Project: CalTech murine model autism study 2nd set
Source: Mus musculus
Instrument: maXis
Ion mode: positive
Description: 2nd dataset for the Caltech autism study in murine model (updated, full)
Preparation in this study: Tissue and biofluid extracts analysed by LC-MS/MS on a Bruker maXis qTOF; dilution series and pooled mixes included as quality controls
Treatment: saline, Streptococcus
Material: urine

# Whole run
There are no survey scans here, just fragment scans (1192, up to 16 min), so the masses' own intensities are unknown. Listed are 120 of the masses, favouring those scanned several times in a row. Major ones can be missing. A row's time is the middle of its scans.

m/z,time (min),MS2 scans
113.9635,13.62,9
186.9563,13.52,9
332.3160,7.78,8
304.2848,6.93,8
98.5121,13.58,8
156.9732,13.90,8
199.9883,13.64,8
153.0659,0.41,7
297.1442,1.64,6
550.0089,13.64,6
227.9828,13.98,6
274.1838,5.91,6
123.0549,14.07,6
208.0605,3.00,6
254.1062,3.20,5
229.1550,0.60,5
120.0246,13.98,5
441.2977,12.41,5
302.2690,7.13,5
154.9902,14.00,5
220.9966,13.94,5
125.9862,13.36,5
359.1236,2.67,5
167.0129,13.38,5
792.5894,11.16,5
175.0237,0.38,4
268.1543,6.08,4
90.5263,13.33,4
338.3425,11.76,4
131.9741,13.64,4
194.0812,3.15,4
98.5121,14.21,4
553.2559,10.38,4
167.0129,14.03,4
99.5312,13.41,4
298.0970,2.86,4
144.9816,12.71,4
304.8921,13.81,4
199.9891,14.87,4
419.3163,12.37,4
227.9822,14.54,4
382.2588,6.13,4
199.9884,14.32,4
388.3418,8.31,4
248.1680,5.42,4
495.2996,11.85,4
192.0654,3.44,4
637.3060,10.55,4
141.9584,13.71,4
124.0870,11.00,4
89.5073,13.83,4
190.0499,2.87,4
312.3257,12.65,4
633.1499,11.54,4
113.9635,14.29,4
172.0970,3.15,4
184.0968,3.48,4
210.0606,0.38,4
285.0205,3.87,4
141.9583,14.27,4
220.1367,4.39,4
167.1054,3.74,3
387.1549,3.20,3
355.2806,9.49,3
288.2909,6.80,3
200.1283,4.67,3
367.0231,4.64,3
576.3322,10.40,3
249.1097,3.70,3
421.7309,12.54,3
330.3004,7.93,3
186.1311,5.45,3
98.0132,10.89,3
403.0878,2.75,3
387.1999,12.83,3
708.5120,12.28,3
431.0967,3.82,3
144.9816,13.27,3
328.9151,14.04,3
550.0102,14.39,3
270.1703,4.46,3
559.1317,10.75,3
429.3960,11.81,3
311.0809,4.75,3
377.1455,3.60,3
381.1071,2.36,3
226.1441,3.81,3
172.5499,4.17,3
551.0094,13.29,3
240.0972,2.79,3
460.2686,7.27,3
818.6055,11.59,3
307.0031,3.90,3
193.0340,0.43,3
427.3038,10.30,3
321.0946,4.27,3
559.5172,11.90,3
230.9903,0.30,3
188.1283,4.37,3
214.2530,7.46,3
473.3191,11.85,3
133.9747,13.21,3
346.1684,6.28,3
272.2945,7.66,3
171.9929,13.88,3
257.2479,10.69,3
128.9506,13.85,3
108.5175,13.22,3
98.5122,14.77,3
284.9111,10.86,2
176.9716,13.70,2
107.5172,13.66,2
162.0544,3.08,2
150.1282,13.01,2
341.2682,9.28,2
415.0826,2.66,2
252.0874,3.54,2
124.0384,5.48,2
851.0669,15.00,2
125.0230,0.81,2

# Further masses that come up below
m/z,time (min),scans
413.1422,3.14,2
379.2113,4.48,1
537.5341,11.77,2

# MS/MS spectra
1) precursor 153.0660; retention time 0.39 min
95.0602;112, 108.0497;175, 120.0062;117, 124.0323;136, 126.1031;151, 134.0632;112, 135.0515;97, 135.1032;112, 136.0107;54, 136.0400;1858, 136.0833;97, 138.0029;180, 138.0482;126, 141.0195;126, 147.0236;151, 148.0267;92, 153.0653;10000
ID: Likely formula C7H8N2O2 ([M+H]+, ion C7H9N2O2+). Confidence 0.96.
Fragment ions:
  95.0602 = C5H7N2+ (C2H2O2 lost)
  136.0400 = C7H6NO2+ (NH3 lost)
  153.0653 = C7H9N2O2+ precursor
Chance of each structure for C7H8N2O2 [M+H]+:
  N1-Methyl-4-pyridone-3-carboxamide, Cn1ccc(=O)c(C(N)=O)c1, p=0.43
  2,5-dihydroxybenzenecarboximidamide, N=C(N)c1cc(O)ccc1O, p=0.03
  none of these, p=0.54

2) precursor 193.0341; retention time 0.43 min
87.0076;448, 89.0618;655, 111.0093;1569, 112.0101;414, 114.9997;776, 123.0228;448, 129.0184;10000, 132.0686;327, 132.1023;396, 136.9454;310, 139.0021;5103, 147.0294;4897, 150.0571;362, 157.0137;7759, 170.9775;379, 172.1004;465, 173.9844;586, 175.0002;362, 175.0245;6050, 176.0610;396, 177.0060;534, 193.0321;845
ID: Citric acid, C6H8O7, [M+H]+, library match (level 2). SMILES O=C(O)CC(O)(CC(=O)O)C(=O)O. Compound class: Organic acids and derivatives > Carboxylic acids and derivatives.
Fragment ions:
  129.0184 = C5H5O4+ (CH2O2 + H2O lost)
  147.0294 = C5H7O5+ (CH2O2 lost)
  157.0137 = C6H5O5+ (2 H2O lost)
  175.0245 = C6H7O6+ (H2O lost)

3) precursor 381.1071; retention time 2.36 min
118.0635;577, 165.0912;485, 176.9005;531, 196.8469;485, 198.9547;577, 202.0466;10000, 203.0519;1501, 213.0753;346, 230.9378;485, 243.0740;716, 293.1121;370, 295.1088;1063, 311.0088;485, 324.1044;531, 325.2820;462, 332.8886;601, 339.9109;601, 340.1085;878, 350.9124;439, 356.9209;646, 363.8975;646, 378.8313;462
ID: [2M+Na]+ of C9H9NO3; best candidate, uncertain: Hippuric acid, O=C(O)CNC(=O)c1ccccc1. Another ion of the same compound would help confirm this. Confidence 0.55.
Fragment ions:
  118.0635 = C6H9NNa+
  165.0912 = C10H13O2+
  202.0466 = C9H9NNaO3+ (C9H9NO3 lost)
  243.0740 = C11H12N2NaO3+ (C7H6O3 lost)
  295.1088 = C17H15N2O3+ (CH3NaO3 lost)

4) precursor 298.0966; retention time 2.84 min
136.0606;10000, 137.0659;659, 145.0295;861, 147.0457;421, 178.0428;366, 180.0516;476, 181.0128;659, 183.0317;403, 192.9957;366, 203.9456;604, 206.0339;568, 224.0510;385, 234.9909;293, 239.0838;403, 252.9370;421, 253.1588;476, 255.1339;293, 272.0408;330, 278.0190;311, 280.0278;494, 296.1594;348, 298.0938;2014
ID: [M+H]+ of C11H15N5O3S; best candidate, uncertain: 5'-methylthioadenosine, CSCC1OC(n2cnc3c(N)ncnc32)C(O)C1O. This scan alone may not settle the call. Confidence 0.68.
Fragment ions:
  180.0516 = C6H6N5O2+ (C5H10OS lost)
  298.0938 = C11H16N5O3S+ precursor
Chance of each structure for C11H15N5O3S [M+H]+:
  5'-methylthioadenosine, CSCC1OC(n2cnc3c(N)ncnc32)C(O)C1O, p=0.68
  none of these, p=0.32

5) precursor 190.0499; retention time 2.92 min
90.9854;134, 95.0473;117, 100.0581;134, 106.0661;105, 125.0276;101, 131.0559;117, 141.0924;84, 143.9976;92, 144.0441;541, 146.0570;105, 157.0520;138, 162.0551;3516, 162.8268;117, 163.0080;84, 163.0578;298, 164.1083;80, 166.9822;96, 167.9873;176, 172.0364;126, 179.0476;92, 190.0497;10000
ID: Likely formula C10H7NO3 ([M+H]+, ion C10H8NO3+). Confidence 0.92. Likely class: Quinolines and derivatives. This scan alone may not settle the call.
Fragment ions:
  144.0441 = C9H6NO+ (CH2O2 lost)
  162.0551 = C9H8NO2+ (CO lost)
  190.0497 = C10H8NO3+ precursor

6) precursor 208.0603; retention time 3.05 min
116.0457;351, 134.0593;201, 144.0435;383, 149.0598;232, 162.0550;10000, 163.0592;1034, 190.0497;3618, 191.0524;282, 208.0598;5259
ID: Likely formula C10H9NO4 ([M+H]+, ion C10H10NO4+). Confidence 0.98.
Fragment ions:
  162.0550 = C9H8NO2+ (CH2O2 lost)
  190.0497 = C10H8NO3+ (H2O lost)
  208.0598 = C10H10NO4+ precursor
Chance of each structure for C10H9NO4 [M+H]+:
  2-(6-hydroxy-2-oxo-1,3-dihydroindol-3-yl)acetic acid, O=C(O)CC1C(=O)Nc2cc(O)ccc21, p=0.08
  2-(7-hydroxy-2-oxo-1,3-dihydroindol-3-yl)acetic acid, O=C(O)CC1C(=O)Nc2c(O)cccc21, p=0.07
  2-(5-hydroxy-2-oxo-1,3-dihydroindol-3-yl)acetic acid, O=C(O)CC1C(=O)Nc2ccc(O)cc21 (in silico), p=0.05
  none of these, p=0.80

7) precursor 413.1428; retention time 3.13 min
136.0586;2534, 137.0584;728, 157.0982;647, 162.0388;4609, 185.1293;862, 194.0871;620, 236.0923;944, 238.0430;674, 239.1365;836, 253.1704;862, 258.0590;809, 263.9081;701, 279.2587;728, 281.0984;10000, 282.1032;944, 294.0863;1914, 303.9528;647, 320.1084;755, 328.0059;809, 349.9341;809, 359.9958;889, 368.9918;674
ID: Likely N6-Threonylcarbamoyladenosine, CC(O)C(NC(=O)Nc1ncnc2c1ncn2C1OC(CO)C(O)C1O)C(=O)O or a close isomer (C15H20N6O8, [M+H]+). Confidence 0.75. Likely class: Purine nucleosides.
Fragment ions:
  157.0982 = C7H13N2O2+
  185.1293 = C9H17N2O2+
  320.1084 = C11H18N3O8+ (C4H3N3 lost)
Chance of each structure for C15H20N6O8 [M+H]+:
  N6-Threonylcarbamoyladenosine, CC(O)C(NC(=O)Nc1ncnc2c1ncn2C1OC(CO)C(O)C1O)C(=O)O, p=0.43
  CC(O)C(NC(=O)Nc1ncnc2c1ncn2C1(CO)OCC(O)C1O)C(=O)O, p=0.10
  CC(O)C(NC(=O)Nc1ncnc2c1ncn2C1(O)COC(CO)C1O)C(=O)O, p=0.05
  none of these, p=0.42

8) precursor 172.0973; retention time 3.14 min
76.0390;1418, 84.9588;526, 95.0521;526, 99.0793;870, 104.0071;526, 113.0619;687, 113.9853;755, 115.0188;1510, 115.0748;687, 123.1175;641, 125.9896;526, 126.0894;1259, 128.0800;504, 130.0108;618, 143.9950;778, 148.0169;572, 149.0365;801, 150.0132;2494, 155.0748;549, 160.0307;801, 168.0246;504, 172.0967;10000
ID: Likely formula C8H13NO3 ([M+H]+, ion C8H14NO3+).

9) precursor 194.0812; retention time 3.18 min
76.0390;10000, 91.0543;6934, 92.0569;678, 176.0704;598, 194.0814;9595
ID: C10H11NO3, seen as [M+H]+. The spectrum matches Phenylacetylglycine, O=C(O)CN=C(O)Cc1ccccc1 (MSI level 2). Compound class: Organic acids and derivatives > Carboxylic acids and derivatives.
Fragment ions:
  76.0390 = C2H6NO2+ (C8H6O lost)
  91.0543 = C7H7+ benzyl/tropylium
  176.0704 = C10H10NO2+ (H2O lost)
  194.0814 = C10H12NO3+ precursor

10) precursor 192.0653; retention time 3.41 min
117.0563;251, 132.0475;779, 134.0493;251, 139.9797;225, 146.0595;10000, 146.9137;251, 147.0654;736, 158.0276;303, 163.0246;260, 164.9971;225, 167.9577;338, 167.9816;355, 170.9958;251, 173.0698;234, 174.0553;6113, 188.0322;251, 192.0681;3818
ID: Likely formula C10H9NO3 ([M+H]+, ion C10H10NO3+). This scan alone may not settle the call. Confidence 0.81.
Fragment ions:
  146.0595 = C9H8NO+ (CH2O2 lost)
  174.0553 = C10H8NO2+ (H2O lost)
  192.0681 = C10H10NO3+ precursor
Chance of each structure for C10H9NO3 [M+H]+:
  5-hydroxyindole-3-acetic acid, O=C(O)Cc1c[nH]c2ccc(O)cc12, p=0.27
  none of these, p=0.73

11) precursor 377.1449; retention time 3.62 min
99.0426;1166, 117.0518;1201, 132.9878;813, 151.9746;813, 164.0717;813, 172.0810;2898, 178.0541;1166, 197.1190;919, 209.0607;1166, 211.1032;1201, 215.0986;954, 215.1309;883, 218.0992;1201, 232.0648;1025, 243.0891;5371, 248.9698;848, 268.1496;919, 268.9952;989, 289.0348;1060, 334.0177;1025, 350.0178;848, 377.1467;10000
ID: [M+H]+ of C17H20N4O6; best candidate, uncertain: Riboflavin, Cc1cc2nc3c(=O)[nH]c(=O)nc-3n(CC(O)C(O)C(O)CO)c2cc1C. Confidence 0.61. Likely class: Pteridines and derivatives.
Fragment ions:
  132.9878 = C2HN2O5+
  164.0717 = C9H10NO2+
  197.1190 = C11H17O3+ (C6H4N4O3 lost)
  209.0607 = C14H9O2+ (C3H12N4O4 lost)
  211.1032 = C5H15N4O5+ (C12H6O lost)
  232.0648 = C15H8N2O+•
  243.0891 = C12H11N4O2+ (C5H10O4 lost)
  289.0348 = C12H7N3O6+•
  377.1467 = C17H21N4O6+ precursor
Chance of each structure for C17H20N4O6 [M+H]+:
  Riboflavin, Cc1cc2nc3c(=O)[nH]c(=O)nc-3n(CC(O)C(O)C(O)CO)c2cc1C, p=0.61
  Cc1ccc2c(nc3c(=O)[nH]c(=O)nc-3n2CC(O)C(O)C(O)CO)c1C, p=0.09
  none of these, p=0.30

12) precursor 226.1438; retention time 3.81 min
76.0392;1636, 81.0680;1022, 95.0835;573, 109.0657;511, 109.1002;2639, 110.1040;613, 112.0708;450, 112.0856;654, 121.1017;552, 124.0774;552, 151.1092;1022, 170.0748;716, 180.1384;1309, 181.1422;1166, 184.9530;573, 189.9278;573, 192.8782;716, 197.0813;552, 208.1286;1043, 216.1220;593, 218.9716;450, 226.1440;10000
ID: Likely formula C12H19NO3 ([M+H]+, ion C12H20NO3+).

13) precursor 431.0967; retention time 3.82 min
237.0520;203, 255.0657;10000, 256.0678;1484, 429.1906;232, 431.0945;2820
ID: Likely formula C21H18O10 ([M+H]+, ion C21H19O10+). This scan alone may not settle the call. Confidence 0.84.
Fragment ions:
  255.0657 = C15H11O4+ (C6H8O6 lost)
  431.0945 = C21H19O10+ precursor
Chance of each structure for C21H18O10 [M+H]+:
  daidzein-7-o-glucuronide, O=C(O)C1OC(Oc2ccc3c(=O)c(-c4ccc(O)cc4)coc3c2)C(O)C(O)C1O, p=0.37
  Daidzein 4'-O-glucuronide, O=C(O)C1OC(Oc2ccc(-c3coc4cc(O)ccc4c3=O)cc2)C(O)C(O)C1O, p=0.04
  none of these, p=0.59

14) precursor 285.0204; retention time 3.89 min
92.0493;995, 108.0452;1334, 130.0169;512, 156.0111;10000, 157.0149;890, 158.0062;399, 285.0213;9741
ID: Sulfachloropyridazine, Nc1ccc(S(=O)(=O)Nc2ccc(Cl)nn2)cc1 or a close isomer (C10H9ClN4O2S, [M+H]+). Confidence 0.95. Likely class: Benzene and substituted derivatives.
Fragment ions:
  92.0493 = C6H6N+ (C4H4ClN3O2S lost)
  108.0452 = C6H6NO+ (C4H4ClN3OS lost)
  130.0169 = C4H5ClN3+ (C6H5NO2S lost)
  156.0111 = C6H6NO2S+ (C4H4ClN3 lost)
  285.0213 = C10H10ClN4O2S+ precursor
Chance of each structure for C10H9ClN4O2S [M+H]+:
  Sulfachloropyridazine, Nc1ccc(S(=O)(=O)Nc2ccc(Cl)nn2)cc1, p=0.46
  Sulfaclozine, Nc1ccc(S(=O)(=O)Nc2cncc(Cl)n2)cc1, p=0.04
  none of these, p=0.50

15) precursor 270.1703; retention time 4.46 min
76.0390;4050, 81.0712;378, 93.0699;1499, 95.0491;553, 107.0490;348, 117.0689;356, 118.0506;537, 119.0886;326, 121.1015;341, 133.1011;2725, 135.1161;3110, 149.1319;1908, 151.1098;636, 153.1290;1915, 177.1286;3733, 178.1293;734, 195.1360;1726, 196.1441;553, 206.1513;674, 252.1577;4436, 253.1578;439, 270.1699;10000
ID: Likely formula C14H23NO4 ([M+H]+, ion C14H24NO4+). Confidence 0.86. Likely class: Carboxylic acids and derivatives.
Fragment ions:
  76.0390 = C2H6NO2+ (C12H18O2 lost)
  81.0712 = C6H9+ (C8H15NO4 lost)
  93.0699 = C7H9+ (C7H15NO4 lost)
  95.0491 = C6H7O+ (C8H17NO3 lost)
  107.0490 = C7H7O+ (C7H17NO3 lost)
  117.0689 = C9H9+
  118.0506 = C4H8NO3+ (C10H16O lost)
  121.1015 = C9H13+ (C5H11NO4 lost)
  133.1011 = C10H13+ (C4H11NO4 lost)
  135.1161 = C10H15+ (C4H9NO4 lost)
  149.1319 = C11H17+ (C3H7NO4 lost)
  177.1286 = C12H17O+ (C2H7NO3 lost)
  270.1699 = C14H24NO4+ precursor

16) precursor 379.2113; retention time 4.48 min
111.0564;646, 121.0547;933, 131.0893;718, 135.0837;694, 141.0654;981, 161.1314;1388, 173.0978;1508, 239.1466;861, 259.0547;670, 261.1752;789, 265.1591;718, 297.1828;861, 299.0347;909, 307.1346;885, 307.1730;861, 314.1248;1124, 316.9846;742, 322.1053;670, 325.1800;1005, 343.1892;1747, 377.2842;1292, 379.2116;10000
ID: Tentatively 6-beta-Hydroxycortisol, CC12CCC(=O)C=C1C(O)CC1C2C(O)CC2(C)C1CCC2(O)C(=O)CO or a related isomer (C21H30O6, [M+H]+).

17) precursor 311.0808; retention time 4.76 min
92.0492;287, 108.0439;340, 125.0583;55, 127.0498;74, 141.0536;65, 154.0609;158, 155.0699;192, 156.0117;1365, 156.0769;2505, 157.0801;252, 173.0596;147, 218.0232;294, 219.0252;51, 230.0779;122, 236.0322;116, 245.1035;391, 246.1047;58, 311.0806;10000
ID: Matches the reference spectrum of Sulfadimethoxine. Formula C12H14N4O4S, ion [M+H]+, structure COc1cc(NS(=O)(=O)c2ccc(N)cc2)nc(OC)n1. The isomer Sulfadoxine (COc1ncnc(NS(=O)(=O)c2ccc(N)cc2)c1OC) fits about as well. (Benzenoids / Benzene and substituted derivatives).
Fragment ions:
  92.0492 = C6H6N+
  108.0439 = C6H6NO+
  127.0498 = C5H7N2O2+ (C7H8N2O2S lost)
  154.0609 = C6H8N3O2+ (C6H7NO2S lost)
  155.0699 = C8H11O3+ (C4H4N4OS lost)
  156.0117 = C6H6NO2S+ (C6H9N3O2 lost)
  156.0769 = C6H10N3O2+ (C6H5NO2S lost)
  218.0232 = C6H8N3O4S+ (C6H7N lost)
  245.1035 = C12H13N4O2+ (H2O2S lost)
  311.0806 = C12H15N4O4S+ precursor

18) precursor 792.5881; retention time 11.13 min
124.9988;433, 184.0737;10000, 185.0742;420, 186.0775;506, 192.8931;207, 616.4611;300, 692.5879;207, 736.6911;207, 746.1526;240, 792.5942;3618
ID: Level 3: PC O-38:6 | C46H82NO7P | [M+H]+. Sum composition; the individual chains are not resolved.
Fragment ions:
  184.0737 = C5H15NO4P+
  792.5942 = C46H83NO7P+ precursor

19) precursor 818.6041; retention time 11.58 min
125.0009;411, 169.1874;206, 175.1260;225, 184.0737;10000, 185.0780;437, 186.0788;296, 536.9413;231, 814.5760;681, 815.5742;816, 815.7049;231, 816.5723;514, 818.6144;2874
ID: Lipid: PC O-40:7 (C48H84NO7P, [M+H]+).
Fragment ions:
  125.0009 = C2H6O4P+
  184.0737 = C5H15NO4P+
  818.6144 = C48H85NO7P+ precursor

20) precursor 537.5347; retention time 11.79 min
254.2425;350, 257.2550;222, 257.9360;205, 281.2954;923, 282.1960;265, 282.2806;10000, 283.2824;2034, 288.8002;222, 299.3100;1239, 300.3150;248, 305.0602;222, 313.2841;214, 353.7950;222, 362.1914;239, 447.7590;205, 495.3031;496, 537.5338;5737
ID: Tentatively N-[2-(hexadecanoylamino)ethyl]hexadecanamide, CCCCCCCCCCCCCCCC(=O)NCCNC(=O)CCCCCCCCCCCCCCC or a related isomer (C34H68N2O2, [M+H]+). Confidence 0.64. Likely class: Fatty Acyls. This scan alone may not settle the call.
Fragment ions:
  281.2954 = C18H37N2+
  282.2806 = C18H36NO+
  537.5338 = C34H69N2O2+ precursor

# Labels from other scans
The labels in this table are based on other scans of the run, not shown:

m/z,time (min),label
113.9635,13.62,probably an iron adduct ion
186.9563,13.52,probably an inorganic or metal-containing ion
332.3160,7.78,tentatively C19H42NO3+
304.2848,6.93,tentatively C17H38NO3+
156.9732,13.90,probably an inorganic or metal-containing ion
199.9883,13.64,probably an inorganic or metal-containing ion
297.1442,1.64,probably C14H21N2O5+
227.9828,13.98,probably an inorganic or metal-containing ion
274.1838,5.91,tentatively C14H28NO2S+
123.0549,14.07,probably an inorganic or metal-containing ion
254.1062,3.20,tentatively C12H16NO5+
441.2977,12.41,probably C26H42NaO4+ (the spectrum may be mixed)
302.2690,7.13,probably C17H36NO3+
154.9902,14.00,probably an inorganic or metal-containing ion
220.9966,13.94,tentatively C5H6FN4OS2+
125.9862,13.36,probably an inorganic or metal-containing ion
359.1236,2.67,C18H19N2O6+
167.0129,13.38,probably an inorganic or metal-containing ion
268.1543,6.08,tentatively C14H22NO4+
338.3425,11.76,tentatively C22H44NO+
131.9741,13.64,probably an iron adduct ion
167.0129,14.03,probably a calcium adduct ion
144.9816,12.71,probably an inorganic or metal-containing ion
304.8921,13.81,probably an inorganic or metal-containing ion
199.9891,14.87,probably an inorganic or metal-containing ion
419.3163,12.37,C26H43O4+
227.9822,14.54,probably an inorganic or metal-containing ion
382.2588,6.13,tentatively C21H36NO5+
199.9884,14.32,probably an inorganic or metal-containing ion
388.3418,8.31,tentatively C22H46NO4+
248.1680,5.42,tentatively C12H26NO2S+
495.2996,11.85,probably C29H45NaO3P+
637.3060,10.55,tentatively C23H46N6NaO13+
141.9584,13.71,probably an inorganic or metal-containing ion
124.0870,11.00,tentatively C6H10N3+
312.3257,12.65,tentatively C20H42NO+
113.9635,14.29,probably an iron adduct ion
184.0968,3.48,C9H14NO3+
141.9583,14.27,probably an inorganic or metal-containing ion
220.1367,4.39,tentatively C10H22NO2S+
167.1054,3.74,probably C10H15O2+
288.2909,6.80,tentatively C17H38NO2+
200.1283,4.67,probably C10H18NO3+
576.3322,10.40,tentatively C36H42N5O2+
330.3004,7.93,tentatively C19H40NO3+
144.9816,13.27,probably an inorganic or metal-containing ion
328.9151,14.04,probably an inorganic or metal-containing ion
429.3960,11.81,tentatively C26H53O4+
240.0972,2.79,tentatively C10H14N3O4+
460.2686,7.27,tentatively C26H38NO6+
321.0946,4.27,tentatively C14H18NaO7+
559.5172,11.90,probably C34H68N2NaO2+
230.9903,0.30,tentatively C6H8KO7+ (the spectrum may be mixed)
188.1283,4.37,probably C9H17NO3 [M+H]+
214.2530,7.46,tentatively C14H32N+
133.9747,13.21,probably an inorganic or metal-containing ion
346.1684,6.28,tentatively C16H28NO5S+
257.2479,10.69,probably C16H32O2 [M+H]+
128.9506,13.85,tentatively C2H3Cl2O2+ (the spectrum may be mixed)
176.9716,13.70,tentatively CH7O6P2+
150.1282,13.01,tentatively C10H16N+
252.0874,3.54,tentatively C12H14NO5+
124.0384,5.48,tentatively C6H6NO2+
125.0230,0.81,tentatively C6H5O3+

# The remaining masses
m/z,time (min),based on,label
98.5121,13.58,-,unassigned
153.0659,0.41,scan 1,probably C7H8N2O2 [M+H]+
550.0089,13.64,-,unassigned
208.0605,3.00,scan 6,probably C10H9NO4 [M+H]+
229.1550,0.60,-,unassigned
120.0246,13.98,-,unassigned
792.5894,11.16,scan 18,"PC O-38:6, C46H82NO7P [M+H]+"
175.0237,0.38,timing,probably [M+H-H2O]+ of the molecule that gives 193.0340 (putatively Citric acid)
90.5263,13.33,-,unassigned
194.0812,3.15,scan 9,"putatively Phenylacetylglycine, C10H11NO3 [M+H]+"
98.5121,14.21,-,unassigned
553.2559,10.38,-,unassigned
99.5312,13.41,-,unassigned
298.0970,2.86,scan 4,"tentatively 5'-methylthioadenosine, C11H15N5O3S [M+H]+"
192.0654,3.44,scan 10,probably C10H9NO3 [M+H]+
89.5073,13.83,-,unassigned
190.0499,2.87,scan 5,probably C10H7NO3 [M+H]+
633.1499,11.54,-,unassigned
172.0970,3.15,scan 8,probably C8H13NO3 [M+H]+
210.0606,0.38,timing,probably [M+NH4]+ of the molecule that gives 193.0340 (putatively Citric acid)
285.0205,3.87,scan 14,"Sulfachloropyridazine or an isomer, C10H9ClN4O2S [M+H]+, often an added standard"
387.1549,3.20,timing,probably [2M+H]+ of the molecule that gives 194.0812 (putatively Phenylacetylglycine)
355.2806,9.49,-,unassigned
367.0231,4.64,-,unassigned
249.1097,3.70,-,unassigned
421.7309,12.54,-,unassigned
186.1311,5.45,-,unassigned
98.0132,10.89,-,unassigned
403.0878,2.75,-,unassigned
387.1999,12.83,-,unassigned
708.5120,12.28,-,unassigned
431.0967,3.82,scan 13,probably C21H18O10 [M+H]+
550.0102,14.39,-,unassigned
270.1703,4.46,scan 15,probably C14H23NO4 [M+H]+
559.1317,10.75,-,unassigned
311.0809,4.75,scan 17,"putatively Sulfadimethoxine or an isomer, C12H14N4O4S [M+H]+, often an added standard"
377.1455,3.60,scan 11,"tentatively Riboflavin, C17H20N4O6 [M+H]+"
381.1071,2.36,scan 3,"tentatively Hippuric acid, C9H9NO3 [2M+Na]+"
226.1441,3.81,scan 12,probably C12H19NO3 [M+H]+
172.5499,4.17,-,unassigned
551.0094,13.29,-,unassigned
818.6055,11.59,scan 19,"PC O-40:7, C48H84NO7P [M+H]+"
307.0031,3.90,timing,"probably [M+Na]+ of the molecule that gives 285.0205 (Sulfachloropyridazine or an isomer), often an added standard"
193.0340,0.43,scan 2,"putatively Citric acid, C6H8O7 [M+H]+"
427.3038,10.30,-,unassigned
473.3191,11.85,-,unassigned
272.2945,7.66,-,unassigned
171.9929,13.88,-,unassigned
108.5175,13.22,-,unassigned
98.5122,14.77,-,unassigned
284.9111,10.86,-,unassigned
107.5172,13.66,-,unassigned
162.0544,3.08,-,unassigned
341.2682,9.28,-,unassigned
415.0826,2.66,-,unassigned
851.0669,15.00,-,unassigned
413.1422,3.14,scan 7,"likely N6-Threonylcarbamoyladenosine or an isomer, C15H20N6O8 [M+H]+"
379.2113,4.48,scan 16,"tentatively 6-beta-Hydroxycortisol or an isomer, C21H30O6 [M+H]+"
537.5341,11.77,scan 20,"tentatively N-[2-(hexadecanoylamino)ethyl]hexadecanamide or an isomer, C34H68N2O2 [M+H]+, usually a lab contaminant"

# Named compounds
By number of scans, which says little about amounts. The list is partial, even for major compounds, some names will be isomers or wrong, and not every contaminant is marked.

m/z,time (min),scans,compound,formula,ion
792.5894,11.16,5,PC O-38:6,C46H82NO7P,[M+H]+
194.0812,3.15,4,putatively Phenylacetylglycine,C10H11NO3,[M+H]+
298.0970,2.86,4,tentatively 5'-methylthioadenosine,C11H15N5O3S,[M+H]+
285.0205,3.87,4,"Sulfachloropyridazine or an isomer, often an added standard",C10H9ClN4O2S,[M+H]+
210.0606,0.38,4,putatively Citric acid,C6H8O7,probably [M+NH4]+
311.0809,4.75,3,"putatively Sulfadimethoxine or an isomer, often an added standard",C12H14N4O4S,[M+H]+
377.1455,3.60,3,tentatively Riboflavin,C17H20N4O6,[M+H]+
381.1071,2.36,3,tentatively Hippuric acid,C9H9NO3,[2M+Na]+
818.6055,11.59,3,PC O-40:7,C48H84NO7P,[M+H]+
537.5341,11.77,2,"tentatively N-[2-(hexadecanoylamino)ethyl]hexadecanamide or an isomer, usually a lab contaminant",C34H68N2O2,[M+H]+
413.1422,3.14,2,likely N6-Threonylcarbamoyladenosine or an isomer,C15H20N6O8,[M+H]+
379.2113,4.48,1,tentatively 6-beta-Hydroxycortisol or an isomer,C21H30O6,[M+H]+